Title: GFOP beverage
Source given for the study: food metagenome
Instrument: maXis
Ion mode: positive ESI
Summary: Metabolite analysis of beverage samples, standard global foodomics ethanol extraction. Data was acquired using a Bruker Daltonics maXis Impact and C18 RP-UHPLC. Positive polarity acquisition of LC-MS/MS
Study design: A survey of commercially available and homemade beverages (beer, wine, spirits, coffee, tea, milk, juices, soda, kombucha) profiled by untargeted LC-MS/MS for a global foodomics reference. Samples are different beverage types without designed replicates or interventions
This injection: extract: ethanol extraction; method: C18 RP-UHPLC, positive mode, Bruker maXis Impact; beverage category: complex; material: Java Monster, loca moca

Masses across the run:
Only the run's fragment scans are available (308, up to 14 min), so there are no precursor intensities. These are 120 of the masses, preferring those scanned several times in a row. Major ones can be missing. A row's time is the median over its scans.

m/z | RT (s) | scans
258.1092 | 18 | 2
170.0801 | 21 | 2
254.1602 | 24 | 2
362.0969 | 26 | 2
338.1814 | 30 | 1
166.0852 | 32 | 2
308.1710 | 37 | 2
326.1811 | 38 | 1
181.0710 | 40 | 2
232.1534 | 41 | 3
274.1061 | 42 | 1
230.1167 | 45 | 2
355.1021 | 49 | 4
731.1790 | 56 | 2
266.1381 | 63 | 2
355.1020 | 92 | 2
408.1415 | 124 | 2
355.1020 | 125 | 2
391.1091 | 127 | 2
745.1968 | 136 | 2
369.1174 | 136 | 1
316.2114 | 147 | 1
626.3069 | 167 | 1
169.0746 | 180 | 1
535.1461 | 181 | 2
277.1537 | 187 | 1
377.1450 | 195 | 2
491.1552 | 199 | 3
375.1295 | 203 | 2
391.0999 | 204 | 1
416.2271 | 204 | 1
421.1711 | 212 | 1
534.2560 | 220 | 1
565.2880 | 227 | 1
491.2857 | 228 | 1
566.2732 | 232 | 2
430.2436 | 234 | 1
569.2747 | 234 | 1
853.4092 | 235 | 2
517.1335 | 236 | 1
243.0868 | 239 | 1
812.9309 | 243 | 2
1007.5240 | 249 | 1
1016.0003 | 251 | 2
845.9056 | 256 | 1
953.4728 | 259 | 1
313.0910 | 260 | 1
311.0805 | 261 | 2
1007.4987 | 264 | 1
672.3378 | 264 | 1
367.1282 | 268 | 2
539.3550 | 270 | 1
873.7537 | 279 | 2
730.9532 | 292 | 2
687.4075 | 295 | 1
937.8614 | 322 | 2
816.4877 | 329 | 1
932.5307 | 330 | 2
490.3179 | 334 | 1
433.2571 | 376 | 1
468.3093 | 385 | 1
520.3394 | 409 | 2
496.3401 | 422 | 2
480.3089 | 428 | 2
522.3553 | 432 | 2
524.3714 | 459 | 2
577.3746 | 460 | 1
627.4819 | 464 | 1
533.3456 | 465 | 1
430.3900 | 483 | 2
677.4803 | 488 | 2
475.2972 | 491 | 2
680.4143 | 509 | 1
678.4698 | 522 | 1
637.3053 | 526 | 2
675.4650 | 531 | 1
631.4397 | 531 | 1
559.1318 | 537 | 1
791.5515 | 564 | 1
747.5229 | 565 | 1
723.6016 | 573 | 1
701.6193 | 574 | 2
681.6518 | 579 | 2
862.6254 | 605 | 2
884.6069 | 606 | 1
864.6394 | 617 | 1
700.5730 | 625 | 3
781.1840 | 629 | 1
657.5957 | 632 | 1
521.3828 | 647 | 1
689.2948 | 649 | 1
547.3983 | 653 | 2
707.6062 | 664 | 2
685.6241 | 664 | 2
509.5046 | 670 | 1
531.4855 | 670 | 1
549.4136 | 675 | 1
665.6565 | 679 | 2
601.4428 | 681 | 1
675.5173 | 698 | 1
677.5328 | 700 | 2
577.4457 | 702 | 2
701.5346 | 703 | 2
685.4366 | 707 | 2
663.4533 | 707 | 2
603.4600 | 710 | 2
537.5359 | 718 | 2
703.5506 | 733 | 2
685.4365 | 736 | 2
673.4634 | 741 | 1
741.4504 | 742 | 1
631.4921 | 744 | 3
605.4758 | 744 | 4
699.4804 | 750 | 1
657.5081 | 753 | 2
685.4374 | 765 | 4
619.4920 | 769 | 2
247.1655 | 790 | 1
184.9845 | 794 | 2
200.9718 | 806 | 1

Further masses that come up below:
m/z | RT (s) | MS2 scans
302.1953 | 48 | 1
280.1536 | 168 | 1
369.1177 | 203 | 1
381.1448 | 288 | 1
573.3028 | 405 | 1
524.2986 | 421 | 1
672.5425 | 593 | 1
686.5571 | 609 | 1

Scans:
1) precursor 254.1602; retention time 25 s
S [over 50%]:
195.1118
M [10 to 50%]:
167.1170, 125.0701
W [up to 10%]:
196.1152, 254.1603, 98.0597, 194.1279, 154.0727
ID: [M+H]+ of C11H19N5O2; a weak lead is Verpacamide A, NC(N)=NCCCC1NC(=O)C2CCCN2C1=O or something close to it. Likely class: Carboxylic acids and derivatives.
Peak formulas, by exact mass: 254.1603 = precursor; 195.1118 = C10H15N2O2+ (CH5N3 lost); 194.1279 = C10H16N3O+ (CH4N2O lost); 167.1170 = C9H15N2O+ (C2H5N3O lost); 125.0701 = C6H9N2O+; 98.0597 = C5H8NO+

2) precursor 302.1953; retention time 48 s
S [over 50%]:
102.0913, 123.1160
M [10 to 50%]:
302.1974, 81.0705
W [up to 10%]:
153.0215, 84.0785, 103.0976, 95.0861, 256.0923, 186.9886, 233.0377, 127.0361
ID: Tentatively CC1(C)CC(OC(=O)CCC(=O)O)CC(C)(C)N1CCO (C15H27NO5, [M+H]+).
Peak formulas, by exact mass: 302.1974 = precursor; 123.1160 = C9H15+; 102.0913 = C5H12NO+; 95.0861 = C7H11+; 81.0705 = C6H9+
Chance of each structure for C15H27NO5 [M+H]+: 64% CC1(C)CC(OC(=O)CCC(=O)O)CC(C)(C)N1CCO; 5% CC1(C)CC(O)CC(C)(C)N1CCOC(=O)CCC(=O)O; 4% CCON1C(C)(C)CC(OC(=O)CCC(=O)O)CC1(C)C; 3% CC(O)N1C(C)(C)CC(OC(=O)CCC(=O)O)CC1(C)C; 24% not listed

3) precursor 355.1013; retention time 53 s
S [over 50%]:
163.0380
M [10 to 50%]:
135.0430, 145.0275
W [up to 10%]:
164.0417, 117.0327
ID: [M+H]+, C16H18O9, c1cc(C=CC(=O)OC2CC(O)(C(=O)O)CC(O)C2O)cc(O)c1O, Chlorogenic Acid [level 2] Alternative with the same formula: Cryptochlorogenic acid (O=C(C=Cc1ccc(O)c(O)c1)OC1C(O)CC(O)(C(=O)O)CC1O).
Peak formulas, by exact mass: 163.0380 = C9H7O3+; 145.0275 = C9H5O2+; 135.0430 = C8H7O2+; 117.0327 = C8H5O+

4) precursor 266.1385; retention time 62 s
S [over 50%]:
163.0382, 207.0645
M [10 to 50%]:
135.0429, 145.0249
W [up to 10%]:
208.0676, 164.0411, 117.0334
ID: Caffeoylcholine, C14H20NO4, [M]+, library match (level 2). SMILES C[N+](C)(C)CCOC(=O)C=Cc1ccc(O)c(O)c1.
Peak formulas, by exact mass: 207.0645 = C11H11O4+ (C3H9N lost); 163.0382 = C9H7O3+ caffeoyl acylium; 135.0429 = C8H7O2+; 117.0334 = C8H5O+

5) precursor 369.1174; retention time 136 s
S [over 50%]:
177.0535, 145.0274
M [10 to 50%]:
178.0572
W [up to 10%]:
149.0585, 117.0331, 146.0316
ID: Tentatively 3-O-Feruloylquinic acid, COc1cc(C=CC(=O)OC2CC(O)(C(=O)O)CC(O)C2O)ccc1O (C17H20O9, [M+H]+). Likely class: Organooxygen compounds.
Peak formulas, by exact mass: 177.0535 = C10H9O3+; 149.0585 = C9H9O2+; 145.0274 = C9H5O2+; 117.0331 = C8H5O+
Chance of each structure for C17H20O9 [M+H]+: 51% 3-O-Feruloylquinic acid, COc1cc(C=CC(=O)OC2CC(O)(C(=O)O)CC(O)C2O)ccc1O; 8% COc1ccc(C=CC(=O)OC2CC(O)(C(=O)O)CC(O)C2O)cc1O; 4% 4-Feruloylquinic acid, COc1cc(C=CC(=O)OC2C(O)CC(O)(C(=O)O)CC2O)ccc1O; 37% not listed

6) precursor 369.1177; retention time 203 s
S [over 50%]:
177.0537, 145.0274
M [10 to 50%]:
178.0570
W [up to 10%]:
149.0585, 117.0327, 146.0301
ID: [M+H]+ of 4-Feruloylquinic acid (C17H20O9); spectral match. COc1cc(C=CC(=O)OC2C(O)CC(O)(C(=O)O)CC2O)ccc1O Alternative with the same formula: 3-O-Feruloylquinic acid (COc1cc(C=CC(=O)OC2CC(O)(C(=O)O)CC(O)C2O)ccc1O).
Peak formulas, by exact mass: 177.0537 = C10H9O3+; 149.0585 = C9H9O2+; 145.0274 = C9H5O2+; 117.0327 = C8H5O+

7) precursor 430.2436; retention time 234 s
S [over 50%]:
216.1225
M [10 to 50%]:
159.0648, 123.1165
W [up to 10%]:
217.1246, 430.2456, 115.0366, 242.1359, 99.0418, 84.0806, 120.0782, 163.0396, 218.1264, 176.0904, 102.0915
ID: [M+H]+ of C21H35NO8, probably COC(=O)CCC(=O)OCCN1C(C)(C)CC(OC(=O)CCC(=O)OC)CC1(C)C.
Peak formulas, by exact mass: 430.2456 = precursor; 242.1359 = C12H20NO4+; 216.1225 = C10H18NO4+; 159.0648 = C7H11O4+; 123.1165 = C9H15+; 84.0806 = C5H10N+ tetrahydropyridinium (piperidine type)
Chance of each structure for C21H35NO8 [M+H]+: 78% COC(=O)CCC(=O)OCCN1C(C)(C)CC(OC(=O)CCC(=O)OC)CC1(C)C; 22% not listed

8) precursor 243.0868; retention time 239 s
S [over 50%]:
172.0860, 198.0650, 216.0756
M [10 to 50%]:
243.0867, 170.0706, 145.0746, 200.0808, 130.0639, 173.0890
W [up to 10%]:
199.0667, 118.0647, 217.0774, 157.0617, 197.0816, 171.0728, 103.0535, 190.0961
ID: lumichrome, C12H10N4O2, [M+H]+, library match (level 2). SMILES Cc1cc2nc3[nH]c(=O)[nH]c(=O)c3nc2cc1C No standard was run, so an isomer is possible. (Organoheterocyclic compounds > Pteridines and derivatives).
Peak formulas, by exact mass: 243.0867 = precursor; 216.0756 = C11H10N3O2+ (HCN lost); 200.0808 = C11H10N3O+ (HNCO lost); 198.0650 = C11H8N3O+ (CH3NO lost); 197.0816 = C11H9N4+ (CH2O2 lost); 172.0860 = C10H10N3+ (C2HNO2 lost); 170.0706 = C10H8N3+ (C2H3NO2 lost); 145.0746 = C9H9N2+ (C3H2N2O2 lost); 130.0639 = C9H8N+; 118.0647 = C8H8N+; 103.0535 = C8H7+

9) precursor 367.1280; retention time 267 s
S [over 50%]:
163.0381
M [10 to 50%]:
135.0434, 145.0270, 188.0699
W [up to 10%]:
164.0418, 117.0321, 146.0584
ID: Level 2: N-Caffeoyltryptophan | C20H18N2O5 | [M+H]+ | C(c1c[nH]c2ccccc12)C(NC(=O)C=Cc1ccc(O)c(O)c1)C(=O)O No standard was run, so an isomer is possible.
Peak formulas, by exact mass: 188.0699 = C11H10NO2+; 163.0381 = C9H7O3+ caffeoyl acylium; 146.0584 = C9H8NO+; 145.0270 = C9H5O2+; 135.0434 = C8H7O2+; 117.0321 = C8H5O+

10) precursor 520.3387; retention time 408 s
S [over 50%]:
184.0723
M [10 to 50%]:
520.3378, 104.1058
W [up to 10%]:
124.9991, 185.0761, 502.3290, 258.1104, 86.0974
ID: lysophosphatidylcholine; LPC 18:2; C26H50NO7P; [M+H]+.
Peak formulas, by exact mass: 520.3378 = precursor; 502.3290 = C26H49NO6P+ (H2O lost); 184.0723 = C5H15NO4P+; 124.9991 = C2H6O4P+; 104.1058 = C5H14NO+

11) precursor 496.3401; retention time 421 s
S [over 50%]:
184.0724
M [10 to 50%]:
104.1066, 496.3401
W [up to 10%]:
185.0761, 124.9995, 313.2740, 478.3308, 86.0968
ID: [M+H]+ of LPC 16:0, C24H50NO7P (rule-based lipid annotation).
Peak formulas, by exact mass: 496.3401 = precursor; 184.0724 = C5H15NO4P+; 124.9995 = C2H6O4P+; 104.1066 = C5H14NO+

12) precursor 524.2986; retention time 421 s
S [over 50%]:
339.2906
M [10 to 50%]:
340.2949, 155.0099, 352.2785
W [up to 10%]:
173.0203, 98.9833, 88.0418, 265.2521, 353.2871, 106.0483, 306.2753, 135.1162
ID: [M+H]+ of C24H46NO9P. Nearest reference: LPS 18:1; the fit is partial. The chain is known only by its carbons and double bonds.
Peak formulas, by exact mass: 339.2906 = C21H39O3+; 265.2521 = C18H33O+; 173.0203 = C3H10O6P+; 155.0099 = C3H8O5P+; 106.0483 = C3H8NO3+; 98.9833 = H4O4P+

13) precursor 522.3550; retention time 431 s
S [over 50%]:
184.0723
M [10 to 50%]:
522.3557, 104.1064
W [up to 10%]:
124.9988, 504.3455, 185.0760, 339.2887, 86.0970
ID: Fragments are those of a lysophosphatidylcholine. Mass fits LPC 18:1, C26H52NO7P, as [M+H]+.
Peak formulas, by exact mass: 522.3557 = precursor; 504.3455 = C26H51NO6P+ (H2O lost); 339.2887 = C21H39O3+; 184.0723 = C5H15NO4P+; 124.9988 = C2H6O4P+; 104.1064 = C5H14NO+

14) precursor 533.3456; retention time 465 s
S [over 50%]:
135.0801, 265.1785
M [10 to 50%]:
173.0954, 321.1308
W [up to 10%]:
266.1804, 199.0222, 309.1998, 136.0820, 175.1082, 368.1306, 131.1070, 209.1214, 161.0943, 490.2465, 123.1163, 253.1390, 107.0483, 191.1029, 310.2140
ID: [M+H]+ of C31H48O7, probably CCCCOCCOCC(O)COc1ccc(C(C)(C)c2ccc(OCC(O)COCCCC)cc2)cc1. Likely class: Benzene and substituted derivatives.
Peak formulas, by exact mass: 321.1308 = C17H21O6+; 265.1785 = C16H25O3+; 199.0222 = C8H7O6+; 173.0954 = C12H13O+; 161.0943 = C11H13O+; 135.0801 = C9H11O+; 131.1070 = C7H15O2+
Chance of each structure for C31H48O7 [M+H]+: 72% CCCCOCCOCC(O)COc1ccc(C(C)(C)c2ccc(OCC(O)COCCCC)cc2)cc1; 28% not listed

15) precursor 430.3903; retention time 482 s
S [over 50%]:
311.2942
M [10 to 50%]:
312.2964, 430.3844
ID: [M]+ of C25H52NO4; a weak lead is bis(2-hydroxyethyl)-methyl-(2-octadecanoyloxyethyl)azanium, CCCCCCCCCCCCCCCCCC(=O)OCC[N+](C)(CCO)CCO or something close to it.
Peak formulas, by exact mass: 430.3844 = precursor; 311.2942 = C20H39O2+

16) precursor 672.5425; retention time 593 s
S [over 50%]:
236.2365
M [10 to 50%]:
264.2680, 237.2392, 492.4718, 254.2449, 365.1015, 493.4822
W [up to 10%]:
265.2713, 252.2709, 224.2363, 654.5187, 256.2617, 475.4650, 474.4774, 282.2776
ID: Level 3: HexCer 32:1;O2 | C38H73NO8 | [M+H]+. Sum composition; the individual chains are not resolved.
Peak formulas, by exact mass: 492.4718 = C32H62NO2+; 282.2776 = C18H36NO+; 264.2680 = C18H34N+; 256.2617 = C16H34NO+; 254.2449 = C16H32NO+; 236.2365 = C16H30N+; 224.2363 = C15H30N+

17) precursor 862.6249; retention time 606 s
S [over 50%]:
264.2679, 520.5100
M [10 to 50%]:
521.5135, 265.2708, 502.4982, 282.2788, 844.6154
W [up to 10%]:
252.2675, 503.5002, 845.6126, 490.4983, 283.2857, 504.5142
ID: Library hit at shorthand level: Hex2Cer 18:1;O2/16:0 | C46H87NO13 | [M+H]+. Double-bond positions are not determined.
Peak formulas, by exact mass: 844.6154 = C46H86NO12+ (H2O lost); 520.5100 = C34H66NO2+; 504.5142 = C34H66NO+; 502.4982 = C34H64NO+; 490.4983 = C33H64NO+; 282.2788 = C18H36NO+; 264.2679 = C18H34N+; 252.2675 = C17H34N+

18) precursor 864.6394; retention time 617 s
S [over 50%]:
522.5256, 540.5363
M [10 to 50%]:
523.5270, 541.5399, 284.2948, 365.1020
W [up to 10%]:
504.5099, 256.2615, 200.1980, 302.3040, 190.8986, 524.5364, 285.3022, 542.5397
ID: A weak lead: Hex2Cer 34:0;O2, C46H89NO13, [M+H]+.
Peak formulas, by exact mass: 540.5363 = C34H70NO3+; 524.5364 = C34H70NO2+; 522.5256 = C34H68NO2+; 504.5099 = C34H66NO+; 302.3040 = C18H40NO2+; 284.2948 = C18H38NO+; 256.2615 = C16H34NO+; 200.1980 = C12H26NO+

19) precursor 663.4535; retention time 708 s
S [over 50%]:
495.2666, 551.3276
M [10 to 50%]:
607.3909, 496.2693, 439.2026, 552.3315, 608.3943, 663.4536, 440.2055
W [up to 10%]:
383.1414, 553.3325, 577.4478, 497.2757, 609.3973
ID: C42H63O4P, seen as [M+H]+. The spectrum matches Tris(2,4-di-tert-butylphenyl)phosphate, CC(C)(C)c1ccc(OP(=O)(Oc2ccc(C(C)(C)C)cc2C(C)(C)C)Oc2ccc(C(C)(C)C)cc2C(C)(C)C)c(C(C)(C)C)c1 (MSI level 2). (Organic acids and derivatives > Organic phosphoric acids and derivatives).
Peak formulas, by exact mass: 663.4536 = precursor; 607.3909 = C38H56O4P+ (C4H8 lost); 551.3276 = C34H48O4P+; 497.2757 = C30H42O4P+; 495.2666 = C30H40O4P+; 439.2026 = C26H32O4P+; 383.1414 = C22H24O4P+

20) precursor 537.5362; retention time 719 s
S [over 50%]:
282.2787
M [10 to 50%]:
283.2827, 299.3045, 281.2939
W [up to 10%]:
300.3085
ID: [M+H]+ of C34H68N2O2; a weak lead is N-[2-(hexadecanoylamino)ethyl]hexadecanamide, CCCCCCCCCCCCCCCC(=O)NCCNC(=O)CCCCCCCCCCCCCCC or something close to it.
Peak formulas, by exact mass: 299.3045 = C18H39N2O+; 282.2787 = C18H36NO+; 281.2939 = C18H37N2+

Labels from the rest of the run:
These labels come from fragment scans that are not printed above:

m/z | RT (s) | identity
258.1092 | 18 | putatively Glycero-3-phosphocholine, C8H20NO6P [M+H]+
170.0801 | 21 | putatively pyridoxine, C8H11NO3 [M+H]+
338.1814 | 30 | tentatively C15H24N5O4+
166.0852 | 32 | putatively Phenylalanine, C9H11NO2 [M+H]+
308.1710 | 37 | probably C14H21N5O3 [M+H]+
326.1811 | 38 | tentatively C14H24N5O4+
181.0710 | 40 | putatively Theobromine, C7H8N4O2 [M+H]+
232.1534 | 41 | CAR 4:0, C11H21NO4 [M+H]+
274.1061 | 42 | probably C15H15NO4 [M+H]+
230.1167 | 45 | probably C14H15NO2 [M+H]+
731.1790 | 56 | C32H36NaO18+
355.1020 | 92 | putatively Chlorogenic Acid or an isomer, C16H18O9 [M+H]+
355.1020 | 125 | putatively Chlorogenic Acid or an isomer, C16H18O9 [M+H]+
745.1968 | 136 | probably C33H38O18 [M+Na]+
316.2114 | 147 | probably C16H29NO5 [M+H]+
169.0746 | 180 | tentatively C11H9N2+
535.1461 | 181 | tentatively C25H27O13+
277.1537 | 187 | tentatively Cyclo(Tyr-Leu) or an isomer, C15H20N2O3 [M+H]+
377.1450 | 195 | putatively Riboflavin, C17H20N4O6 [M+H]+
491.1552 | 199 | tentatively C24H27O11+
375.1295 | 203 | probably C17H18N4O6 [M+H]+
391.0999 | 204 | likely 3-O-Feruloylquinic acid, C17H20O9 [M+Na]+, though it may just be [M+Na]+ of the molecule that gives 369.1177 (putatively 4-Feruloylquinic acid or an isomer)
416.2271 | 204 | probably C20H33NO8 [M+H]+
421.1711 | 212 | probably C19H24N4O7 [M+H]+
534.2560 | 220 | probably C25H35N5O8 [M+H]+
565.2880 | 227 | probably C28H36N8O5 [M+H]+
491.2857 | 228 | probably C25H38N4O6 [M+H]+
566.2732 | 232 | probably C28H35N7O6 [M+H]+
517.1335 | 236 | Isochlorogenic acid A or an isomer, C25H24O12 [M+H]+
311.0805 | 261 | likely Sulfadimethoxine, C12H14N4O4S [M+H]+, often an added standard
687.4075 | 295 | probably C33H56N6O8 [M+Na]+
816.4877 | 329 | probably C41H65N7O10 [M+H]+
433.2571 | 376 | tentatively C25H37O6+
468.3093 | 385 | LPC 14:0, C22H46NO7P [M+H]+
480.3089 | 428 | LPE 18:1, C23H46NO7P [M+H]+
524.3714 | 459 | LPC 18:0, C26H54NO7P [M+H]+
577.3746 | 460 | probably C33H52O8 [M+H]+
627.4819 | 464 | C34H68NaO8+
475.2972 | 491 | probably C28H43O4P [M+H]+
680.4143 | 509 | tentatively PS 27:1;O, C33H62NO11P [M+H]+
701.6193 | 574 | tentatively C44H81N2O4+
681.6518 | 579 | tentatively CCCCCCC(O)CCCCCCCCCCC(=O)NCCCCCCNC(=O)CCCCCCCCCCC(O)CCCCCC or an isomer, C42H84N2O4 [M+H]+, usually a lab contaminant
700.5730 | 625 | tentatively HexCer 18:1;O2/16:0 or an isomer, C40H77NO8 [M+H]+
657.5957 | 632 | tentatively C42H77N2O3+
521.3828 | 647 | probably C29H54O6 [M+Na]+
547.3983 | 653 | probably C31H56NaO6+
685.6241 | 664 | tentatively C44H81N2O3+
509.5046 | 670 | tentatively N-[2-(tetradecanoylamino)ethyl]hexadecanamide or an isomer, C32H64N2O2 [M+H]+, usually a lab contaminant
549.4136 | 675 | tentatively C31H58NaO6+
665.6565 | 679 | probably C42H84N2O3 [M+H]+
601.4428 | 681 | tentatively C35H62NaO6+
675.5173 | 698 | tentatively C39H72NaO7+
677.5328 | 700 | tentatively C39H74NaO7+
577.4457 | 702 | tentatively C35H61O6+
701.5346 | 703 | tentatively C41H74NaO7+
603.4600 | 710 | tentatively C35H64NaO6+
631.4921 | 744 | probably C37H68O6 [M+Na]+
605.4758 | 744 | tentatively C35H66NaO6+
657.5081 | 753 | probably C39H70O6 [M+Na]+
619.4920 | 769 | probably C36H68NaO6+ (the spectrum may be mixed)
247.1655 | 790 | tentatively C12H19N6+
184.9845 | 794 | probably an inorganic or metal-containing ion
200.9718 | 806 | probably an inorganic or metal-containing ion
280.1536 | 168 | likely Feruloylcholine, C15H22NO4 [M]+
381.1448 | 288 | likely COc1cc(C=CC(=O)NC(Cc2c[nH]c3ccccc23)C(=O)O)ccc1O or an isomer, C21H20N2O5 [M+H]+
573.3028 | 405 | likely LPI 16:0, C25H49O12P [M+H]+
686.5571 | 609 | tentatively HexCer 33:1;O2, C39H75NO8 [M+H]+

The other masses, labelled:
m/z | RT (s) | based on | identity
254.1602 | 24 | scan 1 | tentatively Verpacamide A or an isomer, C11H19N5O2 [M+H]+
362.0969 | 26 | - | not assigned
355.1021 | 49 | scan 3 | putatively Chlorogenic Acid or an isomer, C16H18O9 [M+H]+
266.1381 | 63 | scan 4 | putatively Caffeoylcholine, C14H20NO4 [M]+
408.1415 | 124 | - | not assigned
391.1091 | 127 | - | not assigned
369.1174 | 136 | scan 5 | tentatively 3-O-Feruloylquinic acid, C17H20O9 [M+H]+
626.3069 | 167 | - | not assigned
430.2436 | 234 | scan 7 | likely COC(=O)CCC(=O)OCCN1C(C)(C)CC(OC(=O)CCC(=O)OC)CC1(C)C, C21H35NO8 [M+H]+, usually a lab contaminant
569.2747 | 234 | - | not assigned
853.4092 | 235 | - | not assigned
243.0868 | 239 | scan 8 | putatively lumichrome, C12H10N4O2 [M+H]+
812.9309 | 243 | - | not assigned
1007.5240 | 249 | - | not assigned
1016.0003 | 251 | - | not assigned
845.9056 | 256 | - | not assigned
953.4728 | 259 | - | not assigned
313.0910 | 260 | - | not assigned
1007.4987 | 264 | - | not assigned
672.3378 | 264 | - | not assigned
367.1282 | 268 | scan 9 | putatively N-Caffeoyltryptophan, C20H18N2O5 [M+H]+
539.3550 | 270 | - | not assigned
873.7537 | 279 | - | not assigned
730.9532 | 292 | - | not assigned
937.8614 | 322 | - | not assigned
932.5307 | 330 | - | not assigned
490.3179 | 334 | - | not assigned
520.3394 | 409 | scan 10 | LPC 18:2, C26H50NO7P [M+H]+
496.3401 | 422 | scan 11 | LPC 16:0, C24H50NO7P [M+H]+
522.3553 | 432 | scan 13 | LPC 18:1, C26H52NO7P [M+H]+
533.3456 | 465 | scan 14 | likely CCCCOCCOCC(O)COc1ccc(C(C)(C)c2ccc(OCC(O)COCCCC)cc2)cc1, C31H48O7 [M+H]+, usually a lab contaminant
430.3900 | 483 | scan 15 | tentatively bis(2-hydroxyethyl)-methyl-(2-octadecanoyloxyethyl)azanium or an isomer, C25H52NO4 [M]+, usually a lab contaminant
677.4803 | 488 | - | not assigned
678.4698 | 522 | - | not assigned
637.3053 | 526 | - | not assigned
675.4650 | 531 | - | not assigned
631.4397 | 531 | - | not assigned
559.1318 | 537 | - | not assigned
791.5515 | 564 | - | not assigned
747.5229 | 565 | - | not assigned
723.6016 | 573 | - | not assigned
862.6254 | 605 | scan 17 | putatively Hex2Cer 18:1;O2/16:0, C46H87NO13 [M+H]+
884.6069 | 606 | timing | probably [M+Na]+ of the molecule that gives 862.6254 (putatively Hex2Cer 18:1;O2/16:0)
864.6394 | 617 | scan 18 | tentatively Hex2Cer 34:0;O2, C46H89NO13 [M+H]+
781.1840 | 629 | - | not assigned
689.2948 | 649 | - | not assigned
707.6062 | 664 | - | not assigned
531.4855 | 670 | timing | probably [M+Na]+ of the molecule that gives 509.5046 (C32H64N2O2), usually a lab contaminant
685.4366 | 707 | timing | probably [M+Na]+ of the molecule that gives 663.4533 (putatively Tris(2,4-di-tert-butylphenyl)phosphate), usually a lab contaminant
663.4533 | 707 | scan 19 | putatively Tris(2,4-di-tert-butylphenyl)phosphate, C42H63O4P [M+H]+, usually a lab contaminant
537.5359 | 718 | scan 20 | tentatively N-[2-(hexadecanoylamino)ethyl]hexadecanamide or an isomer, C34H68N2O2 [M+H]+, usually a lab contaminant
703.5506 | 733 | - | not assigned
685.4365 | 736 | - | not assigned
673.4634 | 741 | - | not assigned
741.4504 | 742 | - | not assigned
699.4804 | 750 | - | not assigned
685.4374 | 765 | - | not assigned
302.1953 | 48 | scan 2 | tentatively CC1(C)CC(OC(=O)CCC(=O)O)CC(C)(C)N1CCO, C15H27NO5 [M+H]+, usually a lab contaminant
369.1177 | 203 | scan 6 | putatively 4-Feruloylquinic acid or an isomer, C17H20O9 [M+H]+
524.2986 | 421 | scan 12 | tentatively LPS 18:1 or an isomer, C24H46NO9P [M+H]+
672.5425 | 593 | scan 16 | HexCer 32:1;O2, C38H73NO8 [M+H]+

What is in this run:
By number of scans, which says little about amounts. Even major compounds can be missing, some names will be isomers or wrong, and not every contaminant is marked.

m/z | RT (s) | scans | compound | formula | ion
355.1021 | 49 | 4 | putatively Chlorogenic Acid or an isomer | C16H18O9 | [M+H]+
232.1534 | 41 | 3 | CAR 4:0 | C11H21NO4 | [M+H]+
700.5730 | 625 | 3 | tentatively HexCer 18:1;O2/16:0 or an isomer | C40H77NO8 | [M+H]+
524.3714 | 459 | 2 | LPC 18:0 | C26H54NO7P | [M+H]+
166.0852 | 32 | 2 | putatively Phenylalanine | C9H11NO2 | [M+H]+
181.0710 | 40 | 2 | putatively Theobromine | C7H8N4O2 | [M+H]+
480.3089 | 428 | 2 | LPE 18:1 | C23H46NO7P | [M+H]+
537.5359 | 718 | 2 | tentatively N-[2-(hexadecanoylamino)ethyl]hexadecanamide or an isomer, usually a lab contaminant | C34H68N2O2 | [M+H]+
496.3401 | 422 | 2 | LPC 16:0 | C24H50NO7P | [M+H]+
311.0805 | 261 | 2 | likely Sulfadimethoxine, often an added standard | C12H14N4O4S | [M+H]+
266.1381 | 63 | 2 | putatively Caffeoylcholine | C14H20NO4 | [M]+
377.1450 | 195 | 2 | putatively Riboflavin | C17H20N4O6 | [M+H]+
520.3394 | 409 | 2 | LPC 18:2 | C26H50NO7P | [M+H]+
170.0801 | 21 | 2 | putatively pyridoxine | C8H11NO3 | [M+H]+
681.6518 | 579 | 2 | tentatively CCCCCCC(O)CCCCCCCCCCC(=O)NCCCCCCNC(=O)CCCCCCCCCCC(O)CCCCCC or an isomer, usually a lab contaminant | C42H84N2O4 | [M+H]+
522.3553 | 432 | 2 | LPC 18:1 | C26H52NO7P | [M+H]+
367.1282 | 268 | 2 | putatively N-Caffeoyltryptophan | C20H18N2O5 | [M+H]+
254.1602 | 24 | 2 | tentatively Verpacamide A or an isomer | C11H19N5O2 | [M+H]+
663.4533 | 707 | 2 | putatively Tris(2,4-di-tert-butylphenyl)phosphate, usually a lab contaminant | C42H63O4P | [M+H]+
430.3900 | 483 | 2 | tentatively bis(2-hydroxyethyl)-methyl-(2-octadecanoyloxyethyl)azanium or an isomer, usually a lab contaminant | C25H52NO4 | [M]+
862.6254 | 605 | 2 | putatively Hex2Cer 18:1;O2/16:0 | C46H87NO13 | [M+H]+
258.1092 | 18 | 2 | putatively Glycero-3-phosphocholine | C8H20NO6P | [M+H]+
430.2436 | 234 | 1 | likely COC(=O)CCC(=O)OCCN1C(C)(C)CC(OC(=O)CCC(=O)OC)CC1(C)C, usually a lab contaminant | C21H35NO8 | [M+H]+
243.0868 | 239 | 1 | putatively lumichrome | C12H10N4O2 | [M+H]+
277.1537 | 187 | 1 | tentatively Cyclo(Tyr-Leu) or an isomer | C15H20N2O3 | [M+H]+
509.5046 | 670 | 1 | tentatively N-[2-(tetradecanoylamino)ethyl]hexadecanamide or an isomer, usually a lab contaminant | C32H64N2O2 | [M+H]+
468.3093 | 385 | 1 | LPC 14:0 | C22H46NO7P | [M+H]+
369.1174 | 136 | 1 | tentatively 3-O-Feruloylquinic acid | C17H20O9 | [M+H]+
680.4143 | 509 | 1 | tentatively PS 27:1;O | C33H62NO11P | [M+H]+
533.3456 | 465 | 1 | likely CCCCOCCOCC(O)COc1ccc(C(C)(C)c2ccc(OCC(O)COCCCC)cc2)cc1, usually a lab contaminant | C31H48O7 | [M+H]+
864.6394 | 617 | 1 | tentatively Hex2Cer 34:0;O2 | C46H89NO13 | [M+H]+
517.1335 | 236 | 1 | Isochlorogenic acid A or an isomer | C25H24O12 | [M+H]+
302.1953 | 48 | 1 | tentatively CC1(C)CC(OC(=O)CCC(=O)O)CC(C)(C)N1CCO, usually a lab contaminant | C15H27NO5 | [M+H]+
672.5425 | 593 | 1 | HexCer 32:1;O2 | C38H73NO8 | [M+H]+
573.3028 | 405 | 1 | likely LPI 16:0 | C25H49O12P | [M+H]+
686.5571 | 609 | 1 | tentatively HexCer 33:1;O2 | C39H75NO8 | [M+H]+
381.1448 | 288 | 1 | likely COc1cc(C=CC(=O)NC(Cc2c[nH]c3ccccc23)C(=O)O)ccc1O or an isomer | C21H20N2O5 | [M+H]+
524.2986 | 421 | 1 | tentatively LPS 18:1 or an isomer | C24H46NO9P | [M+H]+
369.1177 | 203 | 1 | putatively 4-Feruloylquinic acid or an isomer | C17H20O9 | [M+H]+
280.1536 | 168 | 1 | likely Feruloylcholine | C15H22NO4 | [M]+